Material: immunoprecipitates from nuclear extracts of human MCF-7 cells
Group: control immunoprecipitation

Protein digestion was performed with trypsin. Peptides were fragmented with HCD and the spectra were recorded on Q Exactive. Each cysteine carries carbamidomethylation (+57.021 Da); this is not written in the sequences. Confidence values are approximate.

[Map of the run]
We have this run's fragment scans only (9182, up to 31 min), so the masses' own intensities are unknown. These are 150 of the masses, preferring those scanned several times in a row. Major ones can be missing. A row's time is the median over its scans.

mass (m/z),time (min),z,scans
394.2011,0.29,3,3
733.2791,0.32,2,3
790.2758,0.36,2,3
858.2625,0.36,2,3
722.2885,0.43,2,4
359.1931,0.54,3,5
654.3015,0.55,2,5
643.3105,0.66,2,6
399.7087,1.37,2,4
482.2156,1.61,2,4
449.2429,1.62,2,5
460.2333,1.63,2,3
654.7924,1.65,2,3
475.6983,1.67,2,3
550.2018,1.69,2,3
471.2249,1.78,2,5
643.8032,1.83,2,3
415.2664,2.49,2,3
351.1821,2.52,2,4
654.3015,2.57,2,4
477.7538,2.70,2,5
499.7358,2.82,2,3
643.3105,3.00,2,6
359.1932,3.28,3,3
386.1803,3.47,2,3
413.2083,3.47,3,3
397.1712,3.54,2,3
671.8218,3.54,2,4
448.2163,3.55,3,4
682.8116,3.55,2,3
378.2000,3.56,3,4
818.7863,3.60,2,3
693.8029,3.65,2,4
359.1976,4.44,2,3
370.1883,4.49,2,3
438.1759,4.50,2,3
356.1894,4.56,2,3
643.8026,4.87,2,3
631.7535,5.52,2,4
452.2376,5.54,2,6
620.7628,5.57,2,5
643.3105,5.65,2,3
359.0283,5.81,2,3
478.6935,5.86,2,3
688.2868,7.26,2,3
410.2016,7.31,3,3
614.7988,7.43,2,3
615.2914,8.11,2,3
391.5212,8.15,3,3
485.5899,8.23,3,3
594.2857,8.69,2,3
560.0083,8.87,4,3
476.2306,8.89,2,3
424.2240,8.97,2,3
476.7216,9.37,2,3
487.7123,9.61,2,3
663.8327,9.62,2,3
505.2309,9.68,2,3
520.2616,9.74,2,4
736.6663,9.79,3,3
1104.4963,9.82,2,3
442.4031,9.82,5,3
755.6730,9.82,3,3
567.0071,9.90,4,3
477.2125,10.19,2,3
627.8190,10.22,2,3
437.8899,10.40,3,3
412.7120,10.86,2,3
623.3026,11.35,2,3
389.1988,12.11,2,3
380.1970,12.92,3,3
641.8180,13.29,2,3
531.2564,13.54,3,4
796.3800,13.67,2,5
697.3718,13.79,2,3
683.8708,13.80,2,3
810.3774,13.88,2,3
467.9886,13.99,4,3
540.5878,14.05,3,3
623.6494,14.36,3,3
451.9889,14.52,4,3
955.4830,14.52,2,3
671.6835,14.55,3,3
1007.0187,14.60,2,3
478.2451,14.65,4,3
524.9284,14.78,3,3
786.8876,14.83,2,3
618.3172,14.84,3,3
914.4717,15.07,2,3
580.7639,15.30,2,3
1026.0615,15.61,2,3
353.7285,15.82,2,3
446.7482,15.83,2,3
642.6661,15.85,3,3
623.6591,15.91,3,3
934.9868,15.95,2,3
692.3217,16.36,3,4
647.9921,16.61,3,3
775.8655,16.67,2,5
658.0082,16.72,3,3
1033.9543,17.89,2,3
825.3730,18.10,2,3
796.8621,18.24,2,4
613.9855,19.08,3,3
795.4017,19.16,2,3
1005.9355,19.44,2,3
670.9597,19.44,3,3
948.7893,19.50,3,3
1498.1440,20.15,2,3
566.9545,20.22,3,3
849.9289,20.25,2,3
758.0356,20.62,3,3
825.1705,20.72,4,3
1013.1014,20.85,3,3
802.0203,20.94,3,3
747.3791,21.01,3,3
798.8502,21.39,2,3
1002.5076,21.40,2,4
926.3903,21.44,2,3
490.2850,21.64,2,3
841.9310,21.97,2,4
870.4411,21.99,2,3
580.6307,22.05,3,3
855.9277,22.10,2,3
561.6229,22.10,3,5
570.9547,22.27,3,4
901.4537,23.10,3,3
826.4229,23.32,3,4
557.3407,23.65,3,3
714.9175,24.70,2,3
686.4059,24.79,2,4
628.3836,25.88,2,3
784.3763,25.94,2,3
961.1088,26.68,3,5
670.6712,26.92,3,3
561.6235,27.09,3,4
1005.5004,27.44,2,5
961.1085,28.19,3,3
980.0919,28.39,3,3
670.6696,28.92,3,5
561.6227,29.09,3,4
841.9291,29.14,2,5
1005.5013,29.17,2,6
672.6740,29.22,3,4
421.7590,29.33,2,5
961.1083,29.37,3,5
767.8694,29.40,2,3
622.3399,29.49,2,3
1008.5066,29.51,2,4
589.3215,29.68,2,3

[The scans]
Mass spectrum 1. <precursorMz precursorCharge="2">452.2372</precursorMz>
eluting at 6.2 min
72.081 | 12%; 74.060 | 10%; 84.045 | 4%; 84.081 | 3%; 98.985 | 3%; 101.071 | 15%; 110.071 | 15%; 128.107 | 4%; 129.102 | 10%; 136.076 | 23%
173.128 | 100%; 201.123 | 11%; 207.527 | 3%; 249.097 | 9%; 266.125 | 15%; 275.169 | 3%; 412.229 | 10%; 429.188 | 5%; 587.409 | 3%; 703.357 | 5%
Peptide: TVYQHQK
Match probability: 85%
Other possibilities: none found
Peaks accounted for:
immonium V: 72.081
a1: 74.060
immonium Q-NH3: 84.045
immonium K-NH3: 84.081
immonium Q: 101.071
immonium H: 110.071
y1-H2O: 129.102
immonium Y: 136.076
a2: 173.128
b2: 201.123
internal-QH: 266.125
y2: 275.169
y3: 412.229
internal-YQH: 429.188
y5: 703.357

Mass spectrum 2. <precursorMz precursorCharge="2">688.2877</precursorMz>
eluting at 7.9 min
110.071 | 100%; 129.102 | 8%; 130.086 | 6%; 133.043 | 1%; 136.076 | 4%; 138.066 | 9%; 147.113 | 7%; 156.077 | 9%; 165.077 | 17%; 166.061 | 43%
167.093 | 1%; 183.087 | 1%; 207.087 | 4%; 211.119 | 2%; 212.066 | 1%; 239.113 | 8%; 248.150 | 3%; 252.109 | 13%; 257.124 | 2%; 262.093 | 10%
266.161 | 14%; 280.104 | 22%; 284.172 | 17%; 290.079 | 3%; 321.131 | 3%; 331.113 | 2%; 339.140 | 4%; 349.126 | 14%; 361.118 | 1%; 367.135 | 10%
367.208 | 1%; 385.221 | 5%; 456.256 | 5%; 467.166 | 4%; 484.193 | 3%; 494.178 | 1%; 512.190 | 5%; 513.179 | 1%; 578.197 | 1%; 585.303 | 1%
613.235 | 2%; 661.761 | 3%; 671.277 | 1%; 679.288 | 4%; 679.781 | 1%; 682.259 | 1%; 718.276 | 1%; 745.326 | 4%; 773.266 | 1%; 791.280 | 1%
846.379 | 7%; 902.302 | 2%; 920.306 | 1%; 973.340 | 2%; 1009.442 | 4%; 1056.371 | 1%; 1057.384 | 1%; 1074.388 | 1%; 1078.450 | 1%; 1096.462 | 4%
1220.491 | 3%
Peptide: (fo)-HNSYTCEATHK
Match probability: 90%
Other possibilities: none found
Peaks accounted for:
immonium H: 110.071
y1-H2O: 129.102
y1-NH3: 130.086
immonium C(cam): 133.043
immonium Y: 136.076
a1: 138.066
y1: 147.113
b1: 166.061
internal-TH-CO: 211.119
internal-TH: 239.113
a2: 252.109
b2-H2O: 262.093
y2-H2O: 266.161
b2: 280.104
y2: 284.172
internal-CE: 290.079
a3: 339.140
b3-H2O: 349.126
internal-CEA: 361.118
b3: 367.135
y3-H2O: 367.208
y3: 385.221
y4: 456.256
b4-H2O: 512.190
b4-NH3: 513.179
y5: 585.303
b5-H2O: 613.235
p-H2O^2: 679.288
p-NH3^2: 679.781
y6: 745.326
b6-H2O: 773.266
b6: 791.280
y7: 846.379
b7-H2O: 902.302
b7: 920.306
b8-H2O: 973.340
y8: 1009.442
b9-H2O: 1074.388
y9-H2O: 1078.450
y9: 1096.462

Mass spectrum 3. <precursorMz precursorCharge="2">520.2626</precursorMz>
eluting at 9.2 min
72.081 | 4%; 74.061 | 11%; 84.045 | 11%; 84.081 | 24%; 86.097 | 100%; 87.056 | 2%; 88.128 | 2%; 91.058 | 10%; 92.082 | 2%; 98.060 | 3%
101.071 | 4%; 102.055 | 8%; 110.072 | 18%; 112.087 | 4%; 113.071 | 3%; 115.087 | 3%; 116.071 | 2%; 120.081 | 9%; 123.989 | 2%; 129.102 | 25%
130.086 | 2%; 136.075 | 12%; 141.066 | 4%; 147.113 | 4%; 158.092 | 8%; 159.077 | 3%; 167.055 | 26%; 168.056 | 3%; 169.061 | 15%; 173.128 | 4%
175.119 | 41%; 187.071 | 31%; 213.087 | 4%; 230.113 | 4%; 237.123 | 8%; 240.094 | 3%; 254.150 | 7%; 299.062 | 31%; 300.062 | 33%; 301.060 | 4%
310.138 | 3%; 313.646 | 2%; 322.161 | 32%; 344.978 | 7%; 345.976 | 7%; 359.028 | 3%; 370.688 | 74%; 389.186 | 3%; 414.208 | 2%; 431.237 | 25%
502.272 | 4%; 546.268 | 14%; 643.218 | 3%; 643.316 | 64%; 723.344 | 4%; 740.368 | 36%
Peptide: EGIPPDQQR
Match probability: 99%
Other possibilities: none found
Peaks accounted for:
immonium E-H2O: 84.045
immonium L/I: 86.097
immonium Q: 101.071
a1: 102.055
immonium R-NH3: 112.087
y1-NH3: 158.092
a2: 159.077
b2-H2O: 169.061
y1: 175.119
b2: 187.071
internal-PD: 213.087
internal-PPD: 310.138
y5-NH3^2: 313.646
y5^2: 322.161
y6^2: 370.688
y3-NH3: 414.208
y3: 431.237
y4: 546.268
y5: 643.316
y6-NH3: 723.344
y6: 740.368

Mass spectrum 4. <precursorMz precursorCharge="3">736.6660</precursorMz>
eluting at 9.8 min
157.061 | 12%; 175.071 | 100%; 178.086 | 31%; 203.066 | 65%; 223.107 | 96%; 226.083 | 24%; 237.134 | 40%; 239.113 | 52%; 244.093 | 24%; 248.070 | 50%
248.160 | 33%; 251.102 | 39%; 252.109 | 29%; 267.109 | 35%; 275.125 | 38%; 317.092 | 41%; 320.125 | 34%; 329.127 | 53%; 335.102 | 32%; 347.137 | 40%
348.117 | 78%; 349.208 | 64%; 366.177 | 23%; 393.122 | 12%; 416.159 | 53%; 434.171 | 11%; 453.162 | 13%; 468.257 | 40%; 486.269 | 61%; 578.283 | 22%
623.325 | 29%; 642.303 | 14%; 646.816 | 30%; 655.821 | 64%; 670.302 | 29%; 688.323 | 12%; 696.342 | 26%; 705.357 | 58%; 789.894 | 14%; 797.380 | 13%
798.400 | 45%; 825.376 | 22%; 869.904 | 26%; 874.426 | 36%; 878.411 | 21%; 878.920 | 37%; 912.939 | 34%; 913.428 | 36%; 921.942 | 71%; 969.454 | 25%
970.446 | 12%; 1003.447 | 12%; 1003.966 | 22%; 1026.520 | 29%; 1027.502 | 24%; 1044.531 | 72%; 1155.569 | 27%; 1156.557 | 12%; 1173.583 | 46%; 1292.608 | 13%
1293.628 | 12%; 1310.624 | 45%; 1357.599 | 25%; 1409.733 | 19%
Peptide: N(deam)SYSCSVVHEGLHNHHTTK
Match probability: 95%
Other possibilities: none found
Peaks accounted for:
a2: 175.071
b2: 203.066
internal-SY-CO: 223.107
internal-VH: 237.134
internal-HT: 239.113
internal-SC: 248.070
y2: 248.160
internal-SY: 251.102
internal-HN: 252.109
internal-HE: 267.109
internal-HH: 275.125
internal-SCS-H2O: 317.092
internal-CSV-H2O: 329.127
internal-SCS: 335.102
internal-CSV: 347.137
b3-H2O: 348.117
y3: 349.208
internal-VHE: 366.177
internal-SCSV: 434.171
b4: 453.162
y4-H2O: 468.257
y4: 486.269
y10-H2O^2: 578.283
y5: 623.325
y11-H2O^2: 646.816
y11^2: 655.821
y12-H2O^2: 696.342
y12^2: 705.357
y14-NH3^2: 789.894
y14^2: 798.400
y15-NH3^2: 869.904
y7: 874.426
y15^2: 878.411
y15^2 M+1: 878.920
y16-H2O^2: 912.939
y16-NH3^2: 913.428
y16^2: 921.942
y9-H2O: 1026.520
y9-NH3: 1027.502
y9: 1044.531
y10-H2O: 1155.569
y10-NH3: 1156.557
y10: 1173.583
y11-H2O: 1292.608
y11: 1310.624

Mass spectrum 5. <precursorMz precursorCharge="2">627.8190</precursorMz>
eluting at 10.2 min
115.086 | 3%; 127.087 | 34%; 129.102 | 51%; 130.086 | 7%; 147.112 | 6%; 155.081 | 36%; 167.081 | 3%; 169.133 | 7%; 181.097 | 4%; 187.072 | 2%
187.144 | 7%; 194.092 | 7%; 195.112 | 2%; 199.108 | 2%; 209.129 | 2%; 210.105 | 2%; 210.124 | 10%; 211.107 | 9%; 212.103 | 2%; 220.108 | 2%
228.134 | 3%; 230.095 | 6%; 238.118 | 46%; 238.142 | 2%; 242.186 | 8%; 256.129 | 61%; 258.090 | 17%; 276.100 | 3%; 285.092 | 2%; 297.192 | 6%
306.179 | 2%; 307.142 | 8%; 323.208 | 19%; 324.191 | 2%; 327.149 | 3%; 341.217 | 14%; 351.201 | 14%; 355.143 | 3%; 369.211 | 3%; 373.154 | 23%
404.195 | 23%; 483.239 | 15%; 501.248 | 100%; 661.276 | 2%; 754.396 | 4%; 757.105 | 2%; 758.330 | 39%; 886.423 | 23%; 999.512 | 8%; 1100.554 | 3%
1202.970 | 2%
Peptide: GPTIKPCPPCK
Match probability: 99%
Other possibilities: none found
Peaks accounted for:
a2: 127.087
y1-H2O: 129.102
y1-NH3: 130.086
y1: 147.112
b2: 155.081
internal-PT-H2O: 181.097
internal-PP: 195.112
internal-PT: 199.108
a3: 228.134
internal-PC-CO: 230.095
b3-H2O: 238.118
internal-IK: 242.186
b3: 256.129
internal-PC: 258.090
y2: 307.142
a4: 341.217
b4-H2O: 351.201
internal-PCP: 355.143
b4: 369.211
y3: 404.195
y4-H2O: 483.239
y4: 501.248
y5: 661.276
b7: 754.396
y6: 758.330
y7: 886.423
y8: 999.512
y9: 1100.554

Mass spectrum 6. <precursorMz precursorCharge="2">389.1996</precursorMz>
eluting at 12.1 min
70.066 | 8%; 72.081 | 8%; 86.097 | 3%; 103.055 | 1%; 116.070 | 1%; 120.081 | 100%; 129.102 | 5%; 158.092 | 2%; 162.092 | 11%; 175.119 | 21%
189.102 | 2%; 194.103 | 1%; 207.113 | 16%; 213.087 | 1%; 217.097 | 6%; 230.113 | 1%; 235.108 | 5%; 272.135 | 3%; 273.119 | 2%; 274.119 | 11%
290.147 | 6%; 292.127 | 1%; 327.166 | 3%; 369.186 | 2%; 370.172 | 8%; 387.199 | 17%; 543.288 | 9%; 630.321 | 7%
Peptide: FSGVPDR
Match probability: 99%
Other possibilities: none found
Peaks accounted for:
immonium P: 70.066
immonium V: 72.081
immonium F: 120.081
y1-NH3: 158.092
y1: 175.119
a2: 207.113
internal-PD: 213.087
b2-H2O: 217.097
b2: 235.108
y2-H2O: 272.135
y2-NH3: 273.119
b3-H2O: 274.119
y2: 290.147
b3: 292.127
y3-H2O: 369.186
y3-NH3: 370.172
y3: 387.199
y5: 543.288
y6: 630.321

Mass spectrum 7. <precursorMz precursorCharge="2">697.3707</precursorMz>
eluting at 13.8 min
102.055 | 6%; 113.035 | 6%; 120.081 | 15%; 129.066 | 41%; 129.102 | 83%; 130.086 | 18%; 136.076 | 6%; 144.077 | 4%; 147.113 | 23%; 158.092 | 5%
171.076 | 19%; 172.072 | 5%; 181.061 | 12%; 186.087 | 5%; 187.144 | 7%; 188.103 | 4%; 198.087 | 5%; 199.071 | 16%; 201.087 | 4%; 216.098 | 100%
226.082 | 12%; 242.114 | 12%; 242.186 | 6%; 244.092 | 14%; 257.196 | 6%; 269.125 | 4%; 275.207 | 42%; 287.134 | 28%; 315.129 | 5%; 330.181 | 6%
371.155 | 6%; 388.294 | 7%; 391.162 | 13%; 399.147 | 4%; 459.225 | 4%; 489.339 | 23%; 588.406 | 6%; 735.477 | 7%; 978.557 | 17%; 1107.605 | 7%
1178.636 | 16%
Peptide: TNAENEFVTIKK
Match probability: 99%
Other possibilities: none found
Peaks accounted for:
immonium E: 102.055
immonium F: 120.081
y1-H2O: 129.102
y1-NH3: 130.086
y1: 147.113
internal-NA-CO: 158.092
internal-NA: 186.087
a2: 188.103
b2-H2O: 198.087
b2-NH3: 199.071
internal-AE: 201.087
b2: 216.098
internal-EN-H2O: 226.082
internal-IK: 242.186
internal-EN: 244.092
y2-H2O: 257.196
b3-H2O: 269.125
y2: 275.207
b3: 287.134
internal-NAE: 315.129
y3: 388.294
internal-NEF: 391.162
b4-NH3: 399.147
y4: 489.339
y5: 588.406
y6: 735.477
y8: 978.557
y9: 1107.605
y10: 1178.636

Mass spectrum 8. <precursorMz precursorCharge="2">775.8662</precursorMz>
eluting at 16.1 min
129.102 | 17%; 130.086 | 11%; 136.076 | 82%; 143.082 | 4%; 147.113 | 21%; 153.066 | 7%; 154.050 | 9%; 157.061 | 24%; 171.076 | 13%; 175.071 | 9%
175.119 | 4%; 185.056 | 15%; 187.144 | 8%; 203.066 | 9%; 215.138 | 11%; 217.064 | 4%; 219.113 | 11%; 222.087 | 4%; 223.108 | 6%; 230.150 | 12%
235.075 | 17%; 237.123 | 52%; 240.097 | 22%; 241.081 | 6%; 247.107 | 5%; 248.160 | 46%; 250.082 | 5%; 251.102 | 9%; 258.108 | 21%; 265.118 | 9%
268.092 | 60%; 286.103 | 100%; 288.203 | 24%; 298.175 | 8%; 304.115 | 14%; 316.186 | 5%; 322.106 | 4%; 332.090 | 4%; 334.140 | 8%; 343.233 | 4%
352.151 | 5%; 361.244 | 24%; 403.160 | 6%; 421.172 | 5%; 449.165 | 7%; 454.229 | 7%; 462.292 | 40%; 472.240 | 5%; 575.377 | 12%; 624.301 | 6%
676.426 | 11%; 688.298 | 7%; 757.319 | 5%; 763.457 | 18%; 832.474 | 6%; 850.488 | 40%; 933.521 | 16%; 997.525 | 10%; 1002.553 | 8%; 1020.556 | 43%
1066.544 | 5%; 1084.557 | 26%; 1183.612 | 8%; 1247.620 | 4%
Peptide: DSTYSM(ox)SSTLTLTK
Match probability: 99%
Other possibilities: none found
Peaks accounted for:
y1-H2O: 129.102
y1-NH3: 130.086
immonium Y: 136.076
y1: 147.113
a2: 175.071
b2-H2O: 185.056
internal-TL-CO: 187.144
b2: 203.066
internal-TL: 215.138
internal-SM(ox)-H2O: 217.064
internal-YS-CO: 223.108
y2-H2O: 230.150
internal-SM(ox): 235.075
internal-TY-CO: 237.123
internal-TY-H2O: 247.107
y2: 248.160
internal-YS: 251.102
internal-TY: 265.118
b3-H2O: 286.103
internal-TLT-H2O: 298.175
b3: 304.115
internal-TLT: 316.186
internal-SM(ox)S: 322.106
internal-STY-H2O: 334.140
y3-H2O: 343.233
internal-STY: 352.151
y3: 361.244
b4-H2O: 449.165
y4: 462.292
y5: 575.377
y6: 676.426
y7: 763.457
y8-H2O: 832.474
y8: 850.488
y9-CH4SO: 933.521
y9: 997.525
y10-CH4SO: 1020.556
y10-H2O: 1066.544
y10: 1084.557
y11: 1247.620

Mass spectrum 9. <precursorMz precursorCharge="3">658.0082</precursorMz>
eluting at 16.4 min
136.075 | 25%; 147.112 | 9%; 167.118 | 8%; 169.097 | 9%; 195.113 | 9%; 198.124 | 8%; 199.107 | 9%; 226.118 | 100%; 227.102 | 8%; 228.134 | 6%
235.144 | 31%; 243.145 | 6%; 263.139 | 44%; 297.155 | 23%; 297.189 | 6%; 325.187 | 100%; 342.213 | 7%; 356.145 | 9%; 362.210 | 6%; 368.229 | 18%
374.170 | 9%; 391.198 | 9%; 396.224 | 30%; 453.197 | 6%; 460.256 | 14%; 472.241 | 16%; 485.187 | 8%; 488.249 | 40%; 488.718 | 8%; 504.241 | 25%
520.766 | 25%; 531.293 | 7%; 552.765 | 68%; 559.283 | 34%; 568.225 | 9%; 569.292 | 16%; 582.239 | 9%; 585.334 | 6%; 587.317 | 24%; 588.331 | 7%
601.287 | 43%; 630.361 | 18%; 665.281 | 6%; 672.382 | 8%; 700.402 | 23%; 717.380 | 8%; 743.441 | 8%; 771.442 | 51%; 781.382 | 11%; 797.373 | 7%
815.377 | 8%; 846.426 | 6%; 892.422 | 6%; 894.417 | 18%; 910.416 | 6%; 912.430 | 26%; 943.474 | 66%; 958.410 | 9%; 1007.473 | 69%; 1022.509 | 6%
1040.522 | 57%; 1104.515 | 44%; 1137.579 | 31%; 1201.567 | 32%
Peptide: APQVYVLPPPEEEM(ox)TKK
Match probability: 99%
Other possibilities: none found
Peaks accounted for:
immonium Y: 136.075
y1: 147.112
b2: 169.097
b3: 297.155
internal-PQV: 325.187
internal-PEE: 356.145
a4: 368.229
y6^2: 391.198
b4: 396.224
internal-PPEE: 453.197
y8-CH4SO^2: 472.241
internal-PEEE: 485.187
internal-PQVY: 488.249
y8^2: 504.241
y9-CH4SO^2: 520.766
a5: 531.293
y9^2: 552.765
b5: 559.283
y10-CH4SO^2: 569.292
internal-PPEEE: 582.239
internal-PQVYV: 587.317
y5-CH4SO: 588.331
y10^2: 601.287
internal-PQVYVL: 700.402
y6-CH4SO: 717.380
a7: 743.441
b7: 771.442
y6: 781.382
y7-H2O: 892.422
y7: 910.416
y8-CH4SO: 943.474
y8: 1007.473
y9-CH4SO: 1040.522
y9: 1104.515
y10-CH4SO: 1137.579
y10: 1201.567

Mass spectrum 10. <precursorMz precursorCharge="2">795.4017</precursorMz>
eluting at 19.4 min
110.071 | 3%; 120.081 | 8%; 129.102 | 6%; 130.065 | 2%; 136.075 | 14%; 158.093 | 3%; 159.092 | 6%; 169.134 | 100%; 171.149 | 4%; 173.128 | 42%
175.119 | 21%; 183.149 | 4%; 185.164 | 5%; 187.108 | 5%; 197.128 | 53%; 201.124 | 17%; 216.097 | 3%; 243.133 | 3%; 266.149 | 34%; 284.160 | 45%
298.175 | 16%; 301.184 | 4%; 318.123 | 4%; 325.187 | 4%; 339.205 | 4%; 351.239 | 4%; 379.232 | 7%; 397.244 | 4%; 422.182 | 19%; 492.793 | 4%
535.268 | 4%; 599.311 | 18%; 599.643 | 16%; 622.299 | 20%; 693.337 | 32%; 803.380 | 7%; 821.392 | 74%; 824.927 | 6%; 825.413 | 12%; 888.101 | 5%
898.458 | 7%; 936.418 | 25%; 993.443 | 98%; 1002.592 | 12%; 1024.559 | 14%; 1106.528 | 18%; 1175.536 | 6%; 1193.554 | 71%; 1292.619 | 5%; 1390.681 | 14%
Peptide: SLPVSLGDQASISCR
Match probability: 99%
Other possibilities: none found
Peaks accounted for:
y1-NH3: 158.093
internal-PV-CO: 169.134
a2: 173.128
y1: 175.119
internal-VS: 187.108
internal-PV: 197.128
b2: 201.124
internal-PVS-H2O: 266.149
internal-PVS: 284.160
b3: 298.175
y2-NH3: 318.123
b4-H2O: 379.232
b4: 397.244
y3: 422.182
y4: 535.268
y5: 622.299
y6: 693.337
y7-H2O: 803.380
y7: 821.392
y8: 936.418
y9: 993.443
y10: 1106.528
y11-H2O: 1175.536
y11: 1193.554
y12: 1292.619

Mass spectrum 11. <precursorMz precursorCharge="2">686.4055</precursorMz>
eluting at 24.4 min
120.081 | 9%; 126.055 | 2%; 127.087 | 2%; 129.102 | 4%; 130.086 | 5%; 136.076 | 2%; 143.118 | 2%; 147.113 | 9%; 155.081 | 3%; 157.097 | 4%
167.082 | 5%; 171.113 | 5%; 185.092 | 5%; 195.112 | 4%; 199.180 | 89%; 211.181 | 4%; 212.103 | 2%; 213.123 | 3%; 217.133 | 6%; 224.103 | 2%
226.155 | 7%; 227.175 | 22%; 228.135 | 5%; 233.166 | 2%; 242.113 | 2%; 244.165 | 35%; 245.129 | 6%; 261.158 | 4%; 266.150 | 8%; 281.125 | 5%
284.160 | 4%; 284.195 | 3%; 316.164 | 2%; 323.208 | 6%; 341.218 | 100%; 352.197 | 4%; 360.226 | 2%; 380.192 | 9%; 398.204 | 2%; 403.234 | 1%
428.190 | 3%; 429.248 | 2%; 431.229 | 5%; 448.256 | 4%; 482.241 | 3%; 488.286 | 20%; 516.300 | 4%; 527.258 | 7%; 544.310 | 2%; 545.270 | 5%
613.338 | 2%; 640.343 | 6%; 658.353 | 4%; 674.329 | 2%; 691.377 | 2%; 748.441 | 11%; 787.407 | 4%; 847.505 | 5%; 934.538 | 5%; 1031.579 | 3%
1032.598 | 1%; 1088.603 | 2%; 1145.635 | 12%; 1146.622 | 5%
Peptide: LLGGPSVFIFPPK
Match probability: 98%
Other possibilities: none found
Peaks accounted for:
immonium F: 120.081
internal-GP-CO: 127.087
y1-H2O: 129.102
y1-NH3: 130.086
internal-LG-CO: 143.118
y1: 147.113
internal-GP: 155.081
internal-PS-CO: 157.097
internal-PS-H2O: 167.082
internal-LG: 171.113
internal-PS: 185.092
internal-PP: 195.112
a2: 199.180
internal-GGP: 212.103
internal-FP-CO: 217.133
internal-GPS-H2O: 224.103
y2-H2O: 226.155
b2: 227.175
internal-LGG: 228.135
internal-FI-CO: 233.166
internal-GPS: 242.113
y2: 244.165
internal-FP: 245.129
internal-FI: 261.158
internal-PSV-H2O: 266.150
internal-PSV: 284.160
b3: 284.195
b4-H2O: 323.208
b4: 341.218
internal-VFI: 360.226
internal-PSVF: 431.229
y4: 488.286
y9^2: 516.300
internal-PSVFI: 544.310
internal-PSVFIF: 691.377
y6: 748.441
y7: 847.505
y8: 934.538
y10: 1088.603
y11: 1145.635

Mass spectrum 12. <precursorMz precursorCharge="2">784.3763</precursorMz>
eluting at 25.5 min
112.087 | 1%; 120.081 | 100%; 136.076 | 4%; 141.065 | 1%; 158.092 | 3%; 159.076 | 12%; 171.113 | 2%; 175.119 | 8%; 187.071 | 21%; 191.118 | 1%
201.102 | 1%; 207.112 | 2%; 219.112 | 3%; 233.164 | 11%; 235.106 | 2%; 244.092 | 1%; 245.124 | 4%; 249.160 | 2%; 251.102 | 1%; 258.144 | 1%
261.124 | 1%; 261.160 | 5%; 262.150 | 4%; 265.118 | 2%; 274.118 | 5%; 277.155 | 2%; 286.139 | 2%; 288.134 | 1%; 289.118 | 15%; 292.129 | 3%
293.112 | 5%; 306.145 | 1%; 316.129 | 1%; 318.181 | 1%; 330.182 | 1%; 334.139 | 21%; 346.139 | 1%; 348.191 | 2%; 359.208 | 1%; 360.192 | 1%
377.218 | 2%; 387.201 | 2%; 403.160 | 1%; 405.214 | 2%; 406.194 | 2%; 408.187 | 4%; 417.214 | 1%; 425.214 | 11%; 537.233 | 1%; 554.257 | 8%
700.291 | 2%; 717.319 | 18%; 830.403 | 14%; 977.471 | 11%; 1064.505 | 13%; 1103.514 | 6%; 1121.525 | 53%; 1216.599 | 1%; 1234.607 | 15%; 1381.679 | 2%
Peptide: DAFLGSFLYEYSR
Match probability: 99%
Other possibilities: none found
Peaks accounted for:
immonium R-NH3: 112.087
immonium F: 120.081
immonium Y: 136.076
y1-NH3: 158.092
a2: 159.076
internal-LG: 171.113
y1: 175.119
b2: 187.071
internal-AF-CO: 191.118
internal-SF-CO: 207.112
internal-AF: 219.112
internal-FL-CO: 233.164
internal-SF: 235.106
y2-NH3: 245.124
internal-LY-CO: 249.160
internal-YS: 251.102
internal-LGS: 258.144
internal-FL: 261.160
y2: 262.150
internal-YE-CO: 265.118
internal-GSF-H2O: 274.118
internal-LY: 277.155
internal-GSF: 292.129
internal-YE: 293.112
a3: 306.145
b3-H2O: 316.129
internal-FLG: 318.181
internal-SFL-H2O: 330.182
b3: 334.139
internal-SFL: 348.191
internal-FLGS: 405.214
internal-LYE: 406.194
y3-NH3: 408.187
y3: 425.214
y4-NH3: 537.233
y4: 554.257
y5-NH3: 700.291
y5: 717.319
y6: 830.403
y7: 977.471
y8: 1064.505
y9-H2O: 1103.514
y9: 1121.525
y10-H2O: 1216.599
y10: 1234.607
y11: 1381.679

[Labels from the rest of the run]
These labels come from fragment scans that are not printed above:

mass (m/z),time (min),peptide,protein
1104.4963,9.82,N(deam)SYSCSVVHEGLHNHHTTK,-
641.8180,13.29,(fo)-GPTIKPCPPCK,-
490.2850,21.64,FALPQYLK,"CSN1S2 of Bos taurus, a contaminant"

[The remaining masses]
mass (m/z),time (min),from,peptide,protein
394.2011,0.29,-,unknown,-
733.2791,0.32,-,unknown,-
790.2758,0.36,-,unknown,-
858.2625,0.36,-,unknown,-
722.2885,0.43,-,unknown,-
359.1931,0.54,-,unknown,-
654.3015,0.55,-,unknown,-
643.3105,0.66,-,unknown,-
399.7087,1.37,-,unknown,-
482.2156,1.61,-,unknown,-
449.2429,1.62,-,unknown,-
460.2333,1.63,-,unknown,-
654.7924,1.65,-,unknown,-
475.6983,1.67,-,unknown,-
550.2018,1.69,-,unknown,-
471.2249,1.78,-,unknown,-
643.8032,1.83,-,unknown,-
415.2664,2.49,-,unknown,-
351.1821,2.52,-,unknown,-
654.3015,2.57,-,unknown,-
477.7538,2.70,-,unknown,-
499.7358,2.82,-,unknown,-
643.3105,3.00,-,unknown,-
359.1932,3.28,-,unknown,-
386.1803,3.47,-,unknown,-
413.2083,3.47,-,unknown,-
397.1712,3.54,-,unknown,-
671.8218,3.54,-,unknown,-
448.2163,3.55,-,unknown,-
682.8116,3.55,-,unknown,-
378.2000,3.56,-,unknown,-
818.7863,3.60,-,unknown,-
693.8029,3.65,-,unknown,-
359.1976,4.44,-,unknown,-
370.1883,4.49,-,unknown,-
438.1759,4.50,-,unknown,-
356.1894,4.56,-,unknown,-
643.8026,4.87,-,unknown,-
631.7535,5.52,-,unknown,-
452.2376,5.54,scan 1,TVYQHQK,"CSN1S2 of Bos taurus, a contaminant"
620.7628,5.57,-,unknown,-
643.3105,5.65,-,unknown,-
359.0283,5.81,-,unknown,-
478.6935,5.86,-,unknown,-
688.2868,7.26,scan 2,(fo)-HNSYTCEATHK,-
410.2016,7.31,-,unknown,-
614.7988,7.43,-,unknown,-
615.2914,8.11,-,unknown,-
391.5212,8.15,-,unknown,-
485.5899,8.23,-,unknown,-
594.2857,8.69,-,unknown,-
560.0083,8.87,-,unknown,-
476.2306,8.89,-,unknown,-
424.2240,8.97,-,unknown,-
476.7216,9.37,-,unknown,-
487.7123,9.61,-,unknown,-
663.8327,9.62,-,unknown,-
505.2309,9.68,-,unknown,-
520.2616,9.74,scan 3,EGIPPDQQR,UBA52 (or a close relative)
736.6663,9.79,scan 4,N(deam)SYSCSVVHEGLHNHHTTK,-
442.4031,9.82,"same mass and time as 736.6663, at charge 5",N(deam)SYSCSVVHEGLHNHHTTK,-
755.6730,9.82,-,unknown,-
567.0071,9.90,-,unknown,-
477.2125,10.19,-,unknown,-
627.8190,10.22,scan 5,GPTIKPCPPCK,-
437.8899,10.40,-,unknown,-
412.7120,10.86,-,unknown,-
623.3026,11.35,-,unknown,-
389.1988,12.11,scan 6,FSGVPDR,-
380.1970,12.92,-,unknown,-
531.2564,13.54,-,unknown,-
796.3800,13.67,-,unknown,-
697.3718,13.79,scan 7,TNAENEFVTIKK,"KRT1 (or a close relative), a contaminant"
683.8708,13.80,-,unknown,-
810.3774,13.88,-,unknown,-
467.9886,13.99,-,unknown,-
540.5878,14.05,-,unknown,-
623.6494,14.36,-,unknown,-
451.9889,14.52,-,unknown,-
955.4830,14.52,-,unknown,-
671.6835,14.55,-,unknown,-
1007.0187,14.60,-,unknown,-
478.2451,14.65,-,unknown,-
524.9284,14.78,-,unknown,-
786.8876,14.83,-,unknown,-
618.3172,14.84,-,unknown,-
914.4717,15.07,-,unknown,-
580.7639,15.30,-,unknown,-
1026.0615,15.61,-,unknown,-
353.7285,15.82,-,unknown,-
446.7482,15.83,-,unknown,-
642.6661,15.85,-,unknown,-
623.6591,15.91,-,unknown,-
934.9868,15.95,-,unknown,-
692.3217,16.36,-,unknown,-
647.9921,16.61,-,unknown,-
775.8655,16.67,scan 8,DSTYSM(ox)SSTLTLTK,-
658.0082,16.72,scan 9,APQVYVLPPPEEEM(ox)TKK,-
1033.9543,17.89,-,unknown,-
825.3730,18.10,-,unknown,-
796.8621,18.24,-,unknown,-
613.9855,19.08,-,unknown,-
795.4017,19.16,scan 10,SLPVSLGDQASISCR,-
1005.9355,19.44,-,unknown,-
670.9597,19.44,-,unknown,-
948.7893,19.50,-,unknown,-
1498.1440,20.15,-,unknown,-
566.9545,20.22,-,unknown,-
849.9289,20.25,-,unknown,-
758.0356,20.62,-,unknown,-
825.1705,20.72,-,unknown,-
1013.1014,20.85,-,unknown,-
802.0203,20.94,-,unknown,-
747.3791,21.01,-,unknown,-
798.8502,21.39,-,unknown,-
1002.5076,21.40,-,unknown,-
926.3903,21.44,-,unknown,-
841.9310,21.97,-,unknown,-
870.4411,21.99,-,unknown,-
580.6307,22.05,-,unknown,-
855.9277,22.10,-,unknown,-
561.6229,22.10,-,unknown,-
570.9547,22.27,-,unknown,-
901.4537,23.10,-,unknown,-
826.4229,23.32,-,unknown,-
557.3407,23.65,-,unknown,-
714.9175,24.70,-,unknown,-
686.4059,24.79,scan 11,LLGGPSVFIFPPK,-
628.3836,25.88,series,"likely a PEG-type polymer or detergent, one of a series with steps of C2H4O",-
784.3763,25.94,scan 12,DAFLGSFLYEYSR,"ALB of Bos taurus, a contaminant"
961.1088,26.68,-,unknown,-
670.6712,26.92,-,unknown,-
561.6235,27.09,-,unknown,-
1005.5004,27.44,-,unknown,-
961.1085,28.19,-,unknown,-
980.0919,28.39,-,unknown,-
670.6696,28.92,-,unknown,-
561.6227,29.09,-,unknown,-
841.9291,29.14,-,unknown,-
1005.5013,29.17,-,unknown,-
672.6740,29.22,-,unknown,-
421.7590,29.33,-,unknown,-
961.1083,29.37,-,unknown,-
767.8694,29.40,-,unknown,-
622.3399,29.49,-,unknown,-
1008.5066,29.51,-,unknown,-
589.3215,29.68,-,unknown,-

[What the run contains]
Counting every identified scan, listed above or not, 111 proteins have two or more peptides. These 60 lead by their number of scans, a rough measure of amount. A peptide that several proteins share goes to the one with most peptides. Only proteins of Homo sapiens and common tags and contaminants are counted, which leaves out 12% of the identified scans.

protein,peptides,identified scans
"Myosin-10 (MYH10, P35580)",92,117
"Myosin-9 (MYH9, P35579)",69,96
"Albumin (ALB, P02769, Bos taurus), a common contaminant",47,85
"Actin, cytoplasmic 2 (ACTG1, P63261)",28,79
"Keratin, type I cytoskeletal 10 (KRT10, P13645), a common contaminant",29,37
"Keratin, type II cytoskeletal 1 (KRT1, P04264), a common contaminant",27,35
"Angiomotin (AMOT, Q4VCS5)",25,35
"Unconventional myosin-Ib (MYO1B, O43795)",27,30
"Unconventional myosin-Ic (MYO1C, O00159)",29,29
"Unconventional myosin-Id (MYO1D, O94832)",27,29
"Keratin, type II cytoskeletal 2 epidermal (KRT2, P35908), a common contaminant",23,26
"Drebrin (DBN1, Q16643)",19,24
"Vimentin (VIM, P08670)",19,23
"Keratin, type I cytoskeletal 9 (KRT9, P35527), a common contaminant",18,22
"Unconventional myosin-VI (MYO6, Q9UM54)",20,21
"Phosphatidylinositol 3,4,5-trisphosphate 3-phosphatase and dual-specificity protein phosphatase PTEN (PTEN, P60484)",14,20
"Immunoglobulin G-binding protein G (spg, P06654, Streptococcus sp.), a common contaminant",10,18
"LIM domain and actin-binding protein 1 (LIMA1, Q9UHB6)",16,17
"Alpha-S1-casein (CSN1S1, P02662, Bos taurus), a common contaminant",10,16
"Heat shock cognate 71 kDa protein (HSPA8, P11142)",13,15
"Heat shock 70 kDa protein 1A (HSPA1A, P0DMV8)",11,14
"Glutathione S-transferase P (GSTP1, P09211)",9,14
"Tubulin alpha-1B chain (TUBA1B, P68363) (or a close relative)",10,13
"Trypsin (P00761, Sus scrofa), a common contaminant",6,13
"DNA topoisomerase 1 (TOP1, P11387)",12,12
"Beta-lactoglobulin (LGB, P02754, Bos taurus), a common contaminant",8,12
"Poly [ADP-ribose] polymerase 1 (PARP1, P09874)",10,11
"F-actin-capping protein subunit beta (CAPZB, P47756)",10,11
"Spectrin alpha chain, non-erythrocytic 1 (SPTAN1, Q13813)",9,9
"F-actin-capping protein subunit alpha-1 (CAPZA1, P52907)",7,9
"Elongation factor 1-alpha 1 (EEF1A1, P68104) (or a close relative)",7,9
"Myosin light polypeptide 6 (MYL6, P60660)",7,8
"Elongation factor 1-gamma (EEF1G, P26641)",7,8
"Alpha-S2-casein (CSN1S2, P02663, Bos taurus), a common contaminant",7,8
"Isoform 2 of Tropomyosin alpha-3 chain (TPM3, P06753-2) (or a close relative)",7,8
"Keratin, type I cytoskeletal 14 (KRT14, P02533), a common contaminant",7,7
"Unconventional myosin-XVIIIa (MYO18A, Q92614)",7,7
"Nucleolar RNA helicase 2 (DDX21, Q9NR30)",7,7
"Nucleolin (NCL, P19338)",7,7
"EF-hand domain-containing protein D2 (EFHD2, Q96C19)",6,7
"Tubulin beta chain (TUBB, P07437)",6,7
"Histone H1.2 (H1-2, P16403)",6,7
"Histone H4 (H4C1, P62805)",5,7
"Ubiquitin-ribosomal protein eL40 fusion protein (UBA52, P62987) (or a close relative)",4,7
"Heterogeneous nuclear ribonucleoprotein U (HNRNPU, Q00839)",6,6
"Heat shock protein HSP 90-alpha (HSP90AA1, P07900)",6,6
"Ubiquitin D (UBD, O15205)",6,6
"Peroxiredoxin-1 (PRDX1, Q06830)",6,6
"Myosin-14 (MYH14, Q7Z406)",6,6
"RNA-binding motif protein, X chromosome (RBMX, P38159)",6,6
"Large ribosomal subunit protein uL4 (RPL4, P36578)",6,6
"Tropomodulin-1 (TMOD1, P28289)",6,6
"Histone H2B type 3-B (H2BC26, Q8N257) (or a close relative)",5,5
"Large ribosomal subunit protein eL6 (RPL6, Q02878)",5,5
"Heterogeneous nuclear ribonucleoproteins C1/C2 (HNRNPC, P07910)",5,5
"Keratin, type II cytoskeletal 5 (KRT5, P13647), a common contaminant",5,5
"Filamin-B (FLNB, O75369)",5,5
"Heterogeneous nuclear ribonucleoproteins A2/B1 (HNRNPA2B1, P22626)",5,5
"Myosin regulatory light chain 12A (MYL12A, P19105) (or a close relative)",5,5
"Kappa-casein (CSN3, P02668, Bos taurus), a common contaminant",4,5